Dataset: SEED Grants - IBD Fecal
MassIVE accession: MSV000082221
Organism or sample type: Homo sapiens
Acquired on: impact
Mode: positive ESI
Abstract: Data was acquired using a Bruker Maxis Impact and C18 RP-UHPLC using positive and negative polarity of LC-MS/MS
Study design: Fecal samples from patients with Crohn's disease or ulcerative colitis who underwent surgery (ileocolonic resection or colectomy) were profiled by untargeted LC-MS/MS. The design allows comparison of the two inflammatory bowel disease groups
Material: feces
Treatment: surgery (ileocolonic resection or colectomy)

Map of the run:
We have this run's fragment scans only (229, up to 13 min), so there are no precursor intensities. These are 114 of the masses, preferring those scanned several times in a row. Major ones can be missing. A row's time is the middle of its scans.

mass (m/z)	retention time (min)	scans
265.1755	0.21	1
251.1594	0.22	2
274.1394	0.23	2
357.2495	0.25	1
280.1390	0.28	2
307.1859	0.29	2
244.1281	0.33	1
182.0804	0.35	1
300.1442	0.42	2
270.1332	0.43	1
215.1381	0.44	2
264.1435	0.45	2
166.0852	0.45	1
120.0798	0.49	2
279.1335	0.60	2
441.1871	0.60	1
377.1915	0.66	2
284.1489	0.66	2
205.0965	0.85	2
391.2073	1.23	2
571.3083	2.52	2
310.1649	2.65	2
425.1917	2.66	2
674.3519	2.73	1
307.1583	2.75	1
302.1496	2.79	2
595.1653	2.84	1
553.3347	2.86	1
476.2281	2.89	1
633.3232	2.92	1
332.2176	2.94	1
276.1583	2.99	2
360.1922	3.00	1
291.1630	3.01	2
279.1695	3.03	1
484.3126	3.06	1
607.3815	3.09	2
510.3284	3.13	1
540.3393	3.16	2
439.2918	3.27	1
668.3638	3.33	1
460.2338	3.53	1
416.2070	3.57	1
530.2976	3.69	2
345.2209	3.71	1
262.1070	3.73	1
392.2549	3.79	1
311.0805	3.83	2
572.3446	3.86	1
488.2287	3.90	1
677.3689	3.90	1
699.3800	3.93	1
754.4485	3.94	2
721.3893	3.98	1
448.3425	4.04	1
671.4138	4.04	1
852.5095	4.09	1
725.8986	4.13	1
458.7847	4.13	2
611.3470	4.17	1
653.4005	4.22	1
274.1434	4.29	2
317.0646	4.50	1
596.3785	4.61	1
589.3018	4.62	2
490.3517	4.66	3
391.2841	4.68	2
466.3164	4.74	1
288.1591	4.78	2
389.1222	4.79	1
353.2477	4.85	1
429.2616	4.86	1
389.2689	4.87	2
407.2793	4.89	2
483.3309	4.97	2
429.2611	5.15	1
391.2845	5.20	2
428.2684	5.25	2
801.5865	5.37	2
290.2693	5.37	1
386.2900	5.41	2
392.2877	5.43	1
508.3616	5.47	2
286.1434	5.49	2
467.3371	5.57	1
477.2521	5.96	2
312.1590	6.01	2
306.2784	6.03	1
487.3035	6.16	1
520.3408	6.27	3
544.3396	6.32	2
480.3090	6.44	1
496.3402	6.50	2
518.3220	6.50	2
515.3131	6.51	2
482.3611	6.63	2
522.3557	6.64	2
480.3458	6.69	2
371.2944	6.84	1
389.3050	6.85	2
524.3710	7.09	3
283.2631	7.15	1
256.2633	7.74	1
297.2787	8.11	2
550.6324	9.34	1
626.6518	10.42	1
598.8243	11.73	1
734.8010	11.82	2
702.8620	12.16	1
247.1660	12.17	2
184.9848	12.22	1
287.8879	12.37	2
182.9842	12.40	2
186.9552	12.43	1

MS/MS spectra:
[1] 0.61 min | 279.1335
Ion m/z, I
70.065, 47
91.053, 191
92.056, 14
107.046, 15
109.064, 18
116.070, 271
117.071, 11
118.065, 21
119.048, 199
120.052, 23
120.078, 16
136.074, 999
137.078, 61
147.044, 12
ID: Putatively tyrosyl-proline (C14H18N2O4, [M+H]+): NC(Cc1ccc(O)cc1)C(=O)N1CCCC1C(=O)O. Compound class: Organic acids and derivatives > Carboxylic acids and derivatives.
Fragment ions:
- m/z 70.065 C4H8N+ pyrrolinium (proline/pyrrolidine immonium)
- m/z 91.053 C7H7+ benzyl/tropylium
- m/z 116.070 C5H10NO2+ (piece *N1CCCC1C(=O)O)
- m/z 118.065 C8H8N+ loss of C6H11NO4
- m/z 119.048 C8H7O+ loss of C6H12N2O3
- m/z 136.074 C8H10NO+ tyrosine immonium
- m/z 147.044 C9H7O2+ loss of C5H12N2O2

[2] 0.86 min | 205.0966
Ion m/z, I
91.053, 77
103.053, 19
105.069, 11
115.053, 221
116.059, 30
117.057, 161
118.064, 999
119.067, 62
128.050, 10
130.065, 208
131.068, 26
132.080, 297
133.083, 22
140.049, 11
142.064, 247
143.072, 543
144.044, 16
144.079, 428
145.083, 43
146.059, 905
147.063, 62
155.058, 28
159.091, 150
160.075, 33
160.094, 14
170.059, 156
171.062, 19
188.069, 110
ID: Tryptophan, C11H12N2O2, [M+H]+, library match (level 2). SMILES NC(Cc1c[nH]c2ccccc12)C(=O)O. Compound class: Organoheterocyclic compounds / Indoles and derivatives.
Fragment ions:
- m/z 91.053 C7H7+ loss of C4H6N2O2
- m/z 115.053 C9H7+ loss of C2H6N2O2
- m/z 117.057 C8H7N+•
- m/z 118.064 C8H8N+ (piece *c1c[nH]c2ccccc12)
- m/z 130.065 C9H8N+ indolylmethyl (quinolinium)
- m/z 132.080 C9H10N+ (piece *Cc1c[nH]c2ccccc12)
- m/z 142.064 C10H8N+ loss of CH5NO2
- m/z 143.072 C10H9N+•
- m/z 144.079 C10H10N+ loss of CH3NO2
- m/z 146.059 C9H8NO+ loss of C2H5NO
- m/z 159.091 C10H11N2+ tryptophan immonium
- m/z 170.059 C11H8NO+ loss of H2O + NH3
- m/z 188.069 C11H10NO2+ loss of NH3

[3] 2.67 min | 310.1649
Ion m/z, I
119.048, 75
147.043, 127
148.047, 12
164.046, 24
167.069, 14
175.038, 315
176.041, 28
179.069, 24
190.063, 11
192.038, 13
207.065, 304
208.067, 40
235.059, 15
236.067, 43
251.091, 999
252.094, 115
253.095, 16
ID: [M]+, C16H24NO5, COc1cc(C=CC(=O)OCC[N+](C)(C)C)cc(OC)c1O, Sinapine [level 2]. Class: Phenylpropanoids and polyketides > Cinnamic acids and derivatives.
Fragment ions:
- m/z 119.048 C8H7O+ loss of C8H17NO4
- m/z 147.043 C9H7O2+ coumaroyl acylium
- m/z 179.069 C10H11O3+ (piece *C=Cc1cc(OC)c(O)c(OC)c1)
- m/z 207.065 C11H11O4+ (piece *C(=O)C=Cc1cc(OC)c(O)c(OC)c1)
- m/z 251.091 C13H15O5+ (piece *CCOC(=O)C=Cc1cc(OC)c(O)c(OC)c1)

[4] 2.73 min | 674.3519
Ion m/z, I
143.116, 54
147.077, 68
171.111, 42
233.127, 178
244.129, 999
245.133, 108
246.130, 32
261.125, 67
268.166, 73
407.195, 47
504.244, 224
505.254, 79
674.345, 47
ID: Tentatively CC(N)C(=O)NC(C(=O)N1CCCC1C(=O)NC(Cc1ccc(O)cc1)C(=O)N1CCCC1C(=O)NC(CCC(N)=O)C(=O)O)C(C)C or a related isomer (C32H47N7O9, [M+H]+).
Fragment ions:
- m/z 143.116 C7H15N2O+
- m/z 171.111 C8H15N2O2+
- m/z 233.127 C13H17N2O2+
- m/z 261.125 C19H17O+
- m/z 407.195 C24H27N2O4+
- m/z 674.345 C32H48N7O9+ precursor

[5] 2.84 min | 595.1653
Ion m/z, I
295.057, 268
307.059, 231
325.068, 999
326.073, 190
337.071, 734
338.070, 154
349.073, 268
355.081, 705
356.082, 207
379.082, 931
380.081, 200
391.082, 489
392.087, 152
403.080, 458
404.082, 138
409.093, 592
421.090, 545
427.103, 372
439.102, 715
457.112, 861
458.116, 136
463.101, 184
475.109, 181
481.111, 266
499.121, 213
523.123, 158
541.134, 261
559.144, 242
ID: Neutral formula C27H30O15 ([M+H]+); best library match Vicenin 2, SMILES O=c1cc(-c2ccc(O)cc2)oc2c(C3OC(CO)C(O)C(O)C3O)c(O)c(C3OC(CO)C(O)C(O)C3O)c(O)c12. Could also be 5,7-dihydroxy-3-(4-hydroxyphenyl)-6,8-bis[3,4,5-trihydroxy-6-(hydroxymethyl)oxan-2-yl]chromen-4-one (O=c1c(-c2ccc(O)cc2)coc2c(C3OC(CO)C(O)C(O)C3O)c(O)c(C3OC(CO)C(O)C(O)C3O)c(O)c12). Class: Phenylpropanoids and polyketides / Flavonoids.
Fragment ions:
- m/z 295.057 C17H11O5+
- m/z 307.059 C18H11O5+
- m/z 325.068 C18H13O6+
- m/z 349.073 C13H17O11+
- m/z 355.081 C19H15O7+
- m/z 409.093 C15H21O13+ loss of C12H10O2
- m/z 457.112 C23H21O10+ loss of C4H10O5
- m/z 463.101 C25H19O9+
- m/z 481.111 C25H21O10+
- m/z 499.121 C25H23O11+
- m/z 559.144 C27H27O13+ loss of 2 H2O

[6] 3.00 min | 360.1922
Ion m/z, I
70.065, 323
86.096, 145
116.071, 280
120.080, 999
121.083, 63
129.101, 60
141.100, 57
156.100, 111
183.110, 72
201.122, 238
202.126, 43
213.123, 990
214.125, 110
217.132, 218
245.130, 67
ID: Likely Phe-Pro-Pro, NC(Cc1ccccc1)C(=O)N1CCCC1C(=O)N1CCCC1C(=O)O or a close isomer (C19H25N3O4, [M+H]+).
Fragment ions:
- m/z 70.065 C4H8N+
- m/z 86.096 C5H12N+
- m/z 116.071 C5H10NO2+
- m/z 120.080 C8H10N+
- m/z 129.101 C6H13N2O+
- m/z 201.122 C9H17N2O3+ loss of C10H9NO
- m/z 213.123 C10H17N2O3+ loss of C9H9NO
- m/z 217.132 C13H17N2O+ loss of C6H9NO3

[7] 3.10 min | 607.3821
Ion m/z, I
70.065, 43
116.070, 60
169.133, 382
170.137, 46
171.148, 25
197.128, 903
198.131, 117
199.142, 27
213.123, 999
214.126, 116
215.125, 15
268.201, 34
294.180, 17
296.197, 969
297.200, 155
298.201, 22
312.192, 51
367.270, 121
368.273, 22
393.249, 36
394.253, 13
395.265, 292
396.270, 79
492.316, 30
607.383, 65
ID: Tentatively CC(C)C(NC(=O)C1CCCN1)C(=O)NC(C(=O)NC(C(=O)N1CCCC1C(=O)N1CCCC1C(=O)O)C(C)C)C(C)C or a related isomer (C30H50N6O7, [M+H]+). Likely class: Polypeptides.
Fragment ions:
- m/z 70.065 C4H8N+
- m/z 116.070 C5H10NO2+
- m/z 169.133 C9H17N2O+
- m/z 197.128 C10H17N2O2+
- m/z 213.123 C10H17N2O3+
- m/z 607.383 C30H51N6O7+ precursor

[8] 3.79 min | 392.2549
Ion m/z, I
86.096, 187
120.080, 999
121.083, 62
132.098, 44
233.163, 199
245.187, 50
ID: Tentatively Phe-Leu-Ile, CCC(C)C(NC(=O)C(CC(C)C)NC(=O)C(N)Cc1ccccc1)C(=O)O or a related isomer (C21H33N3O4, [M+H]+). Likely class: Polypeptides.
Fragment ions:
- m/z 86.096 C5H12N+
- m/z 120.080 C8H10N+
- m/z 233.163 C14H21N2O+ loss of C7H13NO3

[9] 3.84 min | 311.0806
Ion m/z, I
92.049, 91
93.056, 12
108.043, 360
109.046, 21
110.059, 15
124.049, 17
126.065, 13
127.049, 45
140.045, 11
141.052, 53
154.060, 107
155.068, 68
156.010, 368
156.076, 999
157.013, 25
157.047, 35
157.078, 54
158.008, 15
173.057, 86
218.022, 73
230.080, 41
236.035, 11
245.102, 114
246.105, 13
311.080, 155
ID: Likely Sulfadimethoxine, COc1cc(NS(=O)(=O)c2ccc(N)cc2)nc(OC)n1 (C12H14N4O4S, [M+H]+). Likely class: Benzene and substituted derivatives.
Fragment ions:
- m/z 92.049 C6H6N+ (piece *c1ccc(N)cc1)
- m/z 108.043 C6H6NO+
- m/z 127.049 C5H7N2O2+ loss of C7H8N2O2S
- m/z 154.060 C6H8N3O2+ (piece *Nc1cc(OC)nc(OC)n1)
- m/z 156.010 C6H6NO2S+ (piece *S(=O)(=O)c1ccc(N)cc1)
- m/z 156.076 C6H10N3O2+ (piece *Nc1cc(OC)nc(OC)n1)
- m/z 218.022 C6H8N3O4S+ (piece *S(=O)(=O)Nc1cc(OC)nc(OC)n1)
- m/z 245.102 C12H13N4O2+ loss of H2O2S
- m/z 311.080 C12H15N4O4S+ precursor
Ranked candidates for C12H14N4O4S [M+H]+:
- Sulfadimethoxine, COc1cc(NS(=O)(=O)c2ccc(N)cc2)nc(OC)n1 0.79
- sulphamoprine, COc1cc(OC)nc(NS(=O)(=O)c2ccc(N)cc2)n1 0.09
- Sulfadoxine, COc1ncnc(NS(=O)(=O)c2ccc(N)cc2)c1OC 0.05
- none of these 0.07

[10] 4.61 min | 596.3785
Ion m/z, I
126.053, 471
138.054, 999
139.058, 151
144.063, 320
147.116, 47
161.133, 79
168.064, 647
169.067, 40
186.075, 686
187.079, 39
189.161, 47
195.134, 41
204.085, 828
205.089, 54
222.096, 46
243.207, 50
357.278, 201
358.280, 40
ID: Tentatively CC(=O)NC1C(OC2CC3C4CCC(C(C)CCC(=O)O)C4(C)CCC3C3(C)CCC(O)CC23)OC(CO)C(O)C1O or a related isomer (C32H53NO9, [M+H]+). Likely class: Steroids and steroid derivatives.
Fragment ions:
- m/z 138.054 C7H8NO2+
- m/z 147.116 C11H15+
- m/z 168.064 C8H10NO3+
- m/z 186.075 C8H12NO4+
- m/z 204.085 C8H14NO5+
- m/z 222.096 C8H16NO6+
- m/z 357.278 C24H37O2+
Ranked candidates for C32H53NO9 [M+H]+:
- CC(=O)NC1C(OC2CC3C4CCC(C(C)CCC(=O)O)C4(C)CCC3C3(C)CCC(O)CC23)OC(CO)C(O)C1O 0.11
- CC(=O)NC1C(OC2CCC3(C)C(C2)CC(O)C2C3CCC3(C)C(C(C)CCC(=O)O)CCC23)OC(CO)C(O)C1O 0.08
- CC(=O)NC1C(OC2CC3CC(O)CCC3(C)C3CCC4(C)C(C(C)CCC(=O)O)CCC4C23)OC(CO)C(O)C1O 0.05
- CC(=O)NC1C(OC2CCC3(C)C(CCC4C3CC(O)C3(C)C(C(C)CCC(=O)O)CCC43)C2)OC(CO)C(O)C1O 0.05
- CC(=O)NC1C(OC2CCC3(C)C(C2)C(O)CC2C4CCC(C(C)CCC(=O)O)C4(C)CCC23)OC(CO)C(O)C1O 0.04
- none of these 0.67

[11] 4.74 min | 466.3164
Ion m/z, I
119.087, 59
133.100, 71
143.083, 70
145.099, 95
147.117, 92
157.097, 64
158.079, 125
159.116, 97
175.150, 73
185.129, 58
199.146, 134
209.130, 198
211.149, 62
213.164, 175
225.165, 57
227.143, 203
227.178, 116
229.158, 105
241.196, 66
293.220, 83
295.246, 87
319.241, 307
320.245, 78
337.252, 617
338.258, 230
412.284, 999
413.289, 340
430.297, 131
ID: C26H43NO6, [M+H]+: glycocholic acid or an isomer (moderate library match). CC(CCC(=O)NCC(=O)O)C1CCC2C3C(O)CC4CC(O)CCC4(C)C3CC(O)C12C Ambiguous: glycohyocholic acid (CC(CCC(=O)NCC(=O)O)C1CCC2C3C(O)C(O)C4CC(O)CCC4(C)C3CCC12C) fits too. Class: Lipids and lipid-like molecules / Steroids and steroid derivatives.
Fragment ions:
- m/z 159.116 C12H15+
- m/z 199.146 C15H19+
- m/z 209.130 C16H17+
- m/z 227.143 C16H19O+
- m/z 227.178 C17H23+
- m/z 229.158 C16H21O+
- m/z 319.241 C24H31+
- m/z 337.252 C24H33O+
- m/z 412.284 C26H38NO3+ loss of 3 H2O

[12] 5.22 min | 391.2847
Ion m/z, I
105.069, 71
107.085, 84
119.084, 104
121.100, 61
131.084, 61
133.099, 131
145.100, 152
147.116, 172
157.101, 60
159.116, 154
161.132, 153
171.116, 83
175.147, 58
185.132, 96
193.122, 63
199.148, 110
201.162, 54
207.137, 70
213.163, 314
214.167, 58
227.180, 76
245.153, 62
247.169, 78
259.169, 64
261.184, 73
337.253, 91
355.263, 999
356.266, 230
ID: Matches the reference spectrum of cholic acid. Formula C24H40O5, ion [M+H-H2O]+, structure C1C(O)CCC2(C)C1CC(O)C1C2CC(O)C2(C)C(C(C)CCC(=O)O)CCC12. The spectrum does not separate it from CC(CCC(=O)O)C1CCC2(O)C3C(O)CC4CC(O)CCC4(C)C3CCC12C. Belongs to Lipids and lipid-like molecules > Steroids and steroid derivatives.
Fragment ions:
- m/z 105.069 C8H9+
- m/z 107.085 C8H11+
- m/z 119.084 C9H11+
- m/z 121.100 C9H13+
- m/z 131.084 C10H11+
- m/z 133.099 C10H13+
- m/z 145.100 C11H13+
- m/z 147.116 C11H15+
- m/z 157.101 C12H13+
- m/z 159.116 C12H15+
- m/z 161.132 C12H17+
- m/z 171.116 C13H15+
- m/z 175.147 C13H19+
- m/z 185.132 C14H17+
- m/z 199.148 C15H19+ loss of C9H20O4
- m/z 201.162 C15H21+ loss of C9H18O4
- m/z 207.137 C13H19O2+ loss of C11H20O2
- m/z 213.163 C16H21+ loss of C8H18O4
- m/z 245.153 C16H21O2+ loss of C8H18O2
- m/z 247.169 C16H23O2+ loss of C8H16O2
- m/z 259.169 C17H23O2+ loss of C7H16O2
- m/z 261.184 C17H25O2+ loss of C7H14O2
- m/z 355.263 C24H35O2+ loss of 2 H2O

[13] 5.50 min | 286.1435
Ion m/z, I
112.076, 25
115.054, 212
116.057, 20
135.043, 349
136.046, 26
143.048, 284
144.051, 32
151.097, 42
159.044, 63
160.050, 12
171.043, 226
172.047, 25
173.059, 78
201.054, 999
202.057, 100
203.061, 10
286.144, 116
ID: C17H19NO3, seen as [M+H]+. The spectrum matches Piperine, O=C(C=CC=Cc1ccc2c(c1)OCO2)N1CCCCC1 (MSI level 2). Belongs to Alkaloids and derivatives.
Fragment ions:
- m/z 112.076 C6H10NO+ (piece *C(=O)N1CCCCC1)
- m/z 115.054 C9H7+ loss of C8H13NO3
- m/z 135.043 C8H7O2+ loss of C9H13NO
- m/z 143.048 C10H7O+ loss of C7H13NO2
- m/z 159.044 C10H7O2+ loss of C7H13NO
- m/z 171.043 C11H7O2+ loss of C6H13NO
- m/z 173.059 C11H9O2+ (piece *C=CC=Cc1ccc2c(c1)OCO2)
- m/z 201.054 C12H9O3+ (piece *C(=O)C=CC=Cc1ccc2c(c1)OCO2)
- m/z 286.144 C17H20NO3+ precursor

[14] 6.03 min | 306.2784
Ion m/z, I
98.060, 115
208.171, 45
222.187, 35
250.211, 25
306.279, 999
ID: Tentatively the lipid FA 16:2 amide of pyrrolidine (C20H35NO, [M+H]+).
Fragment ions:
- m/z 98.060 C5H8NO+
- m/z 306.279 C20H36NO+ precursor

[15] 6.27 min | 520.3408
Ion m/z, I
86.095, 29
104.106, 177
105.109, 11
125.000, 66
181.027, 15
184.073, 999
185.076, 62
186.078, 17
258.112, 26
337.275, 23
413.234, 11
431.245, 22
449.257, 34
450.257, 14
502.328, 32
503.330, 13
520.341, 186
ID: Lipid: LPC 18:2 (C26H50NO7P, [M+H]+).
Fragment ions:
- m/z 104.106 C5H14NO+
- m/z 125.000 C2H6O4P+
- m/z 184.073 C5H15NO4P+
- m/z 520.341 C26H51NO7P+ precursor

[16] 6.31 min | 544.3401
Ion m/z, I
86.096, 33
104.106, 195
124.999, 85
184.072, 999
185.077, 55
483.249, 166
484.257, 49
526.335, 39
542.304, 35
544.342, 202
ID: LPC 20:4, C28H50NO7P, [M+H]+; lysophosphatidylcholine by its class-specific fragments.
Fragment ions:
- m/z 104.106 C5H14NO+
- m/z 124.999 C2H6O4P+
- m/z 184.072 C5H15NO4P+
- m/z 544.342 C28H51NO7P+ precursor

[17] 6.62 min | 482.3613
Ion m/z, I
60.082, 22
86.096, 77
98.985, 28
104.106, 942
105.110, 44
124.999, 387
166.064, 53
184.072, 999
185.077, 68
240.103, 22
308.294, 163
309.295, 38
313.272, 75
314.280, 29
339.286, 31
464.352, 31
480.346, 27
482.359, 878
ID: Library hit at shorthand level: LPC O-16:0 | C24H52NO6P | [M+H]+. (ether lysophosphatidylcholine).
Fragment ions:
- m/z 86.096 C5H12N+
- m/z 104.106 C5H14NO+
- m/z 124.999 C2H6O4P+
- m/z 184.072 C5H15NO4P+
- m/z 482.359 C24H53NO6P+ precursor

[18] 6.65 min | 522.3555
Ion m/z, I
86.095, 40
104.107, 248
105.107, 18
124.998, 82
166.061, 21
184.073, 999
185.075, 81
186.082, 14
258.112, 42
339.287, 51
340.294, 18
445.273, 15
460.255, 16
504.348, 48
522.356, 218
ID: [M+H]+ of LPC 18:1, C26H52NO7P (rule-based lipid annotation).
Fragment ions:
- m/z 104.107 C5H14NO+
- m/z 124.998 C2H6O4P+
- m/z 184.073 C5H15NO4P+
- m/z 339.287 C21H39O3+ loss of C5H14NO4P
- m/z 522.356 C26H53NO7P+ precursor

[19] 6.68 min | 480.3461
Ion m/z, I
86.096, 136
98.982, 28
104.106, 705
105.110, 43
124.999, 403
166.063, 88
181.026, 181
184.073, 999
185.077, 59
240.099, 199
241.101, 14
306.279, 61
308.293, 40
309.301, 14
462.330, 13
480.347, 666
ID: LPC O-16:1, C24H50NO6P, [M+H]+ (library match). Compound class: ether lysophosphatidylcholine.
Fragment ions:
- m/z 86.096 C5H12N+
- m/z 104.106 C5H14NO+
- m/z 124.999 C2H6O4P+
- m/z 166.063 C5H13NO3P+
- m/z 181.026 C5H10O5P+
- m/z 184.073 C5H15NO4P+
- m/z 240.099 C8H19NO5P+
- m/z 308.293 C20H38NO+
- m/z 480.347 C24H51NO6P+ precursor

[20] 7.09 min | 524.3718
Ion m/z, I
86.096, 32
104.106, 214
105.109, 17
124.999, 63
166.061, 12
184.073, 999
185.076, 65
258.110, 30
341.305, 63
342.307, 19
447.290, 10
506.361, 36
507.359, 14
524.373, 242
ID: lysophosphatidylcholine; LPC 18:0; C26H54NO7P; [M+H]+.
Fragment ions:
- m/z 104.106 C5H14NO+
- m/z 124.999 C2H6O4P+
- m/z 184.073 C5H15NO4P+
- m/z 524.373 C26H55NO7P+ precursor

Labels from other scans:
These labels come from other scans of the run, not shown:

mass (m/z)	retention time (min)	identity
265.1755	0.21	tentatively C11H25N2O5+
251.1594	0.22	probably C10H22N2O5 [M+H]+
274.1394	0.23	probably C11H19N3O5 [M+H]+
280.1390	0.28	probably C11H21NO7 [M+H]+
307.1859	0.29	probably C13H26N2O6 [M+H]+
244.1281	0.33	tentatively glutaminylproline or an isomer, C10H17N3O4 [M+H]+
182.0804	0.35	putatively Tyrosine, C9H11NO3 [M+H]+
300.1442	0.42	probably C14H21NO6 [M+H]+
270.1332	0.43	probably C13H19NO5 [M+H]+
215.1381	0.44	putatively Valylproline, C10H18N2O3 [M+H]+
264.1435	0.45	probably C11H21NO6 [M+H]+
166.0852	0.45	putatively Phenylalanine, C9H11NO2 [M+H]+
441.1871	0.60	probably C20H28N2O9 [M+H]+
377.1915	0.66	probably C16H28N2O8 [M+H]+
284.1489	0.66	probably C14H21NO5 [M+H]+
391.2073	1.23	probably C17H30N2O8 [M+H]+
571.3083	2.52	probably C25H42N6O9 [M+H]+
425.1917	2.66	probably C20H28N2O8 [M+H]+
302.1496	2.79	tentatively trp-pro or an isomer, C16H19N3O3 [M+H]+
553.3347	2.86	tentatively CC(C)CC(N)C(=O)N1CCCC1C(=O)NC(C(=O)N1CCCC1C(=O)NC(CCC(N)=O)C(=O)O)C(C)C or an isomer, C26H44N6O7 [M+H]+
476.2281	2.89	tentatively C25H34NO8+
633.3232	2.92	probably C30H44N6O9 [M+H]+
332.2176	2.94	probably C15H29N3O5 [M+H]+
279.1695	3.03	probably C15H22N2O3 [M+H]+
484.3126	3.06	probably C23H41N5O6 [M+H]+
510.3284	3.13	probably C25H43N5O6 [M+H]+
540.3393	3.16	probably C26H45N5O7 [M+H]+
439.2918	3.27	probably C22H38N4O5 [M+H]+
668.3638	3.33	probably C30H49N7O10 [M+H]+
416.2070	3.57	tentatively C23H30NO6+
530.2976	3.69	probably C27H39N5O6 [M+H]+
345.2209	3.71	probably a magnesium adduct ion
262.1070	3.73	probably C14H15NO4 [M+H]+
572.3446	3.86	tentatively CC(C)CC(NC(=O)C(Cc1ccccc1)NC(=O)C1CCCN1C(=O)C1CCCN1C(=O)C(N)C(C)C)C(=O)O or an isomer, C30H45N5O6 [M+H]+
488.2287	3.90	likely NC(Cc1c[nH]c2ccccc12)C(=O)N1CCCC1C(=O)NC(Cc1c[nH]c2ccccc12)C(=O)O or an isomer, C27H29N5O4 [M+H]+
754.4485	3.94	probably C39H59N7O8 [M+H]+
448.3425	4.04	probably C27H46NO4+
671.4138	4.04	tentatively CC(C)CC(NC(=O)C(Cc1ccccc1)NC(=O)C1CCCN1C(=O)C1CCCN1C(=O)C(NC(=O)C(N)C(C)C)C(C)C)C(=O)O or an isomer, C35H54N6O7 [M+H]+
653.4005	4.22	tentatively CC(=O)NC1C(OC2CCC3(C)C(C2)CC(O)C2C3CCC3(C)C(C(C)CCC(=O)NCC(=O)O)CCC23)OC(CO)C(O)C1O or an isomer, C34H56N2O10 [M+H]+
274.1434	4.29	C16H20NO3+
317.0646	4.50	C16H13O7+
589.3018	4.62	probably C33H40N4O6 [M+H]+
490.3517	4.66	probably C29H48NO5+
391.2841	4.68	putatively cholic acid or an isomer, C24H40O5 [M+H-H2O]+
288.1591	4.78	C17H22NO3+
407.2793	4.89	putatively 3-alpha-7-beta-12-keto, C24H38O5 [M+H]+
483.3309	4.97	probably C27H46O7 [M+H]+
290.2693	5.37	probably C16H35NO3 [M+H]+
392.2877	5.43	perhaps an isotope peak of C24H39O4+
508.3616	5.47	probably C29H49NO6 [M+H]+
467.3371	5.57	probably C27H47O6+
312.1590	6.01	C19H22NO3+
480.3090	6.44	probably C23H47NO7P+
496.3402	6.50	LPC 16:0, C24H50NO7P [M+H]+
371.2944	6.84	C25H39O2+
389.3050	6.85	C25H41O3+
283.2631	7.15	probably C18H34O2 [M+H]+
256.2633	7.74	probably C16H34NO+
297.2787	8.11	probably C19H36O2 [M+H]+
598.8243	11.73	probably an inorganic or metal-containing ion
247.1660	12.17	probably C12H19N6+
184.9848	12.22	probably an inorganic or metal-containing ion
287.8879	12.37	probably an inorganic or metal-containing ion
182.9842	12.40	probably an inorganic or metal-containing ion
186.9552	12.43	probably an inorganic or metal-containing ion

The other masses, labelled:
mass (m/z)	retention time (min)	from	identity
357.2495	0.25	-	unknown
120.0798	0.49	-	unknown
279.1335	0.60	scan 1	putatively tyrosyl-proline, C14H18N2O4 [M+H]+
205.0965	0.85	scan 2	putatively Tryptophan, C11H12N2O2 [M+H]+
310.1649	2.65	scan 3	putatively Sinapine, C16H24NO5 [M]+
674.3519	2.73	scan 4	tentatively CC(N)C(=O)NC(C(=O)N1CCCC1C(=O)NC(Cc1ccc(O)cc1)C(=O)N1CCCC1C(=O)NC(CCC(N)=O)C(=O)O)C(C)C or an isomer, C32H47N7O9 [M+H]+
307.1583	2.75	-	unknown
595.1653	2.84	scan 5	putatively Vicenin 2 or an isomer, C27H30O15 [M+H]+
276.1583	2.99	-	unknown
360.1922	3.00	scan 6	likely Phe-Pro-Pro or an isomer, C19H25N3O4 [M+H]+
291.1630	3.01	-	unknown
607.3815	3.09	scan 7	tentatively CC(C)C(NC(=O)C1CCCN1)C(=O)NC(C(=O)NC(C(=O)N1CCCC1C(=O)N1CCCC1C(=O)O)C(C)C)C(C)C or an isomer, C30H50N6O7 [M+H]+
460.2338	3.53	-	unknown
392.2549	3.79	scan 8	tentatively Phe-Leu-Ile or an isomer, C21H33N3O4 [M+H]+
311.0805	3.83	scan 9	likely Sulfadimethoxine, C12H14N4O4S [M+H]+, often an added standard
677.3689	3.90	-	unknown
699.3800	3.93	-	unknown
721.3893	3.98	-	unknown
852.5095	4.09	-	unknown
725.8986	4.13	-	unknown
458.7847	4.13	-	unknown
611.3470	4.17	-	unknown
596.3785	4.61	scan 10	tentatively CC(=O)NC1C(OC2CC3C4CCC(C(C)CCC(=O)O)C4(C)CCC3C3(C)CCC(O)CC23)OC(CO)C(O)C1O or an isomer, C32H53NO9 [M+H]+
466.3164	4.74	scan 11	tentatively glycocholic acid or an isomer, C26H43NO6 [M+H]+
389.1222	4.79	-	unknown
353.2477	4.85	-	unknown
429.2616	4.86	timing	probably [M+Na]+ of the molecule that gives 407.2793 (putatively 3-alpha-7-beta-12-keto)
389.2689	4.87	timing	probably [M+H-H2O]+ of the molecule that gives 407.2793 (putatively 3-alpha-7-beta-12-keto)
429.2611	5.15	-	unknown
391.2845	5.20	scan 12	putatively cholic acid or an isomer, C24H40O5 [M+H-H2O]+
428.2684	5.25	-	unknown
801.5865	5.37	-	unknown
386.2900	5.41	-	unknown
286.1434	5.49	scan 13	putatively Piperine, C17H19NO3 [M+H]+
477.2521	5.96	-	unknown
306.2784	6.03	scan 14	tentatively FA 16:2 amide of pyrrolidine, C20H35NO [M+H]+
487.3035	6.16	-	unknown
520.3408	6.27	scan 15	LPC 18:2, C26H50NO7P [M+H]+
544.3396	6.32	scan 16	LPC 20:4, C28H50NO7P [M+H]+
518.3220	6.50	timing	probably [M+Na]+ of the molecule that gives 496.3402 (LPC 16:0)
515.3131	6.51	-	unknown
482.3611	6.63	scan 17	putatively LPC O-16:0, C24H52NO6P [M+H]+
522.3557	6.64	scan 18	LPC 18:1, C26H52NO7P [M+H]+
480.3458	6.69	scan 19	putatively LPC O-16:1, C24H50NO6P [M+H]+
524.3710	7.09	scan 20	LPC 18:0, C26H54NO7P [M+H]+
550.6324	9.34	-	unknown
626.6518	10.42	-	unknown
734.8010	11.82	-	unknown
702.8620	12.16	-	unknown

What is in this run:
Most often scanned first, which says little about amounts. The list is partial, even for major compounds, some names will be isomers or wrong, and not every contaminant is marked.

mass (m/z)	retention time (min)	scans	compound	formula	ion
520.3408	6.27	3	LPC 18:2	C26H50NO7P	[M+H]+
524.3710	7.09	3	LPC 18:0	C26H54NO7P	[M+H]+
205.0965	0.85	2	putatively Tryptophan	C11H12N2O2	[M+H]+
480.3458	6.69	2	putatively LPC O-16:1	C24H50NO6P	[M+H]+
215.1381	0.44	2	putatively Valylproline	C10H18N2O3	[M+H]+
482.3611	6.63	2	putatively LPC O-16:0	C24H52NO6P	[M+H]+
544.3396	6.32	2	LPC 20:4	C28H50NO7P	[M+H]+
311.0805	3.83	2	likely Sulfadimethoxine, often an added standard	C12H14N4O4S	[M+H]+
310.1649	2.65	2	putatively Sinapine	C16H24NO5	[M]+
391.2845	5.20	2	putatively cholic acid or an isomer	C24H40O5	[M+H-H2O]+
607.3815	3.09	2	tentatively CC(C)C(NC(=O)C1CCCN1)C(=O)NC(C(=O)NC(C(=O)N1CCCC1C(=O)N1CCCC1C(=O)O)C(C)C)C(C)C or an isomer	C30H50N6O7	[M+H]+
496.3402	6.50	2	LPC 16:0	C24H50NO7P	[M+H]+
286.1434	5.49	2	putatively Piperine	C17H19NO3	[M+H]+
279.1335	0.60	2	putatively tyrosyl-proline	C14H18N2O4	[M+H]+
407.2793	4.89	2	putatively 3-alpha-7-beta-12-keto	C24H38O5	[M+H]+
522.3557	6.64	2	LPC 18:1	C26H52NO7P	[M+H]+
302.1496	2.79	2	tentatively trp-pro or an isomer	C16H19N3O3	[M+H]+
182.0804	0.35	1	putatively Tyrosine	C9H11NO3	[M+H]+
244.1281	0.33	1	tentatively glutaminylproline or an isomer	C10H17N3O4	[M+H]+
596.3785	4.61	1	tentatively CC(=O)NC1C(OC2CC3C4CCC(C(C)CCC(=O)O)C4(C)CCC3C3(C)CCC(O)CC23)OC(CO)C(O)C1O or an isomer	C32H53NO9	[M+H]+
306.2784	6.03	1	tentatively FA 16:2 amide of pyrrolidine	C20H35NO	[M+H]+
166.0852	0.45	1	putatively Phenylalanine	C9H11NO2	[M+H]+
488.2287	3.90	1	likely NC(Cc1c[nH]c2ccccc12)C(=O)N1CCCC1C(=O)NC(Cc1c[nH]c2ccccc12)C(=O)O or an isomer	C27H29N5O4	[M+H]+
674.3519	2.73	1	tentatively CC(N)C(=O)NC(C(=O)N1CCCC1C(=O)NC(Cc1ccc(O)cc1)C(=O)N1CCCC1C(=O)NC(CCC(N)=O)C(=O)O)C(C)C or an isomer	C32H47N7O9	[M+H]+
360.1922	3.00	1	likely Phe-Pro-Pro or an isomer	C19H25N3O4	[M+H]+
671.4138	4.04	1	tentatively CC(C)CC(NC(=O)C(Cc1ccccc1)NC(=O)C1CCCN1C(=O)C1CCCN1C(=O)C(NC(=O)C(N)C(C)C)C(C)C)C(=O)O or an isomer	C35H54N6O7	[M+H]+
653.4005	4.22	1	tentatively CC(=O)NC1C(OC2CCC3(C)C(C2)CC(O)C2C3CCC3(C)C(C(C)CCC(=O)NCC(=O)O)CCC23)OC(CO)C(O)C1O or an isomer	C34H56N2O10	[M+H]+
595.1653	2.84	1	putatively Vicenin 2 or an isomer	C27H30O15	[M+H]+
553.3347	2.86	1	tentatively CC(C)CC(N)C(=O)N1CCCC1C(=O)NC(C(=O)N1CCCC1C(=O)NC(CCC(N)=O)C(=O)O)C(C)C or an isomer	C26H44N6O7	[M+H]+
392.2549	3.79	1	tentatively Phe-Leu-Ile or an isomer	C21H33N3O4	[M+H]+
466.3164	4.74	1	tentatively glycocholic acid or an isomer	C26H43NO6	[M+H]+
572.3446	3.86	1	tentatively CC(C)CC(NC(=O)C(Cc1ccccc1)NC(=O)C1CCCN1C(=O)C1CCCN1C(=O)C(N)C(C)C)C(=O)O or an isomer	C30H45N5O6	[M+H]+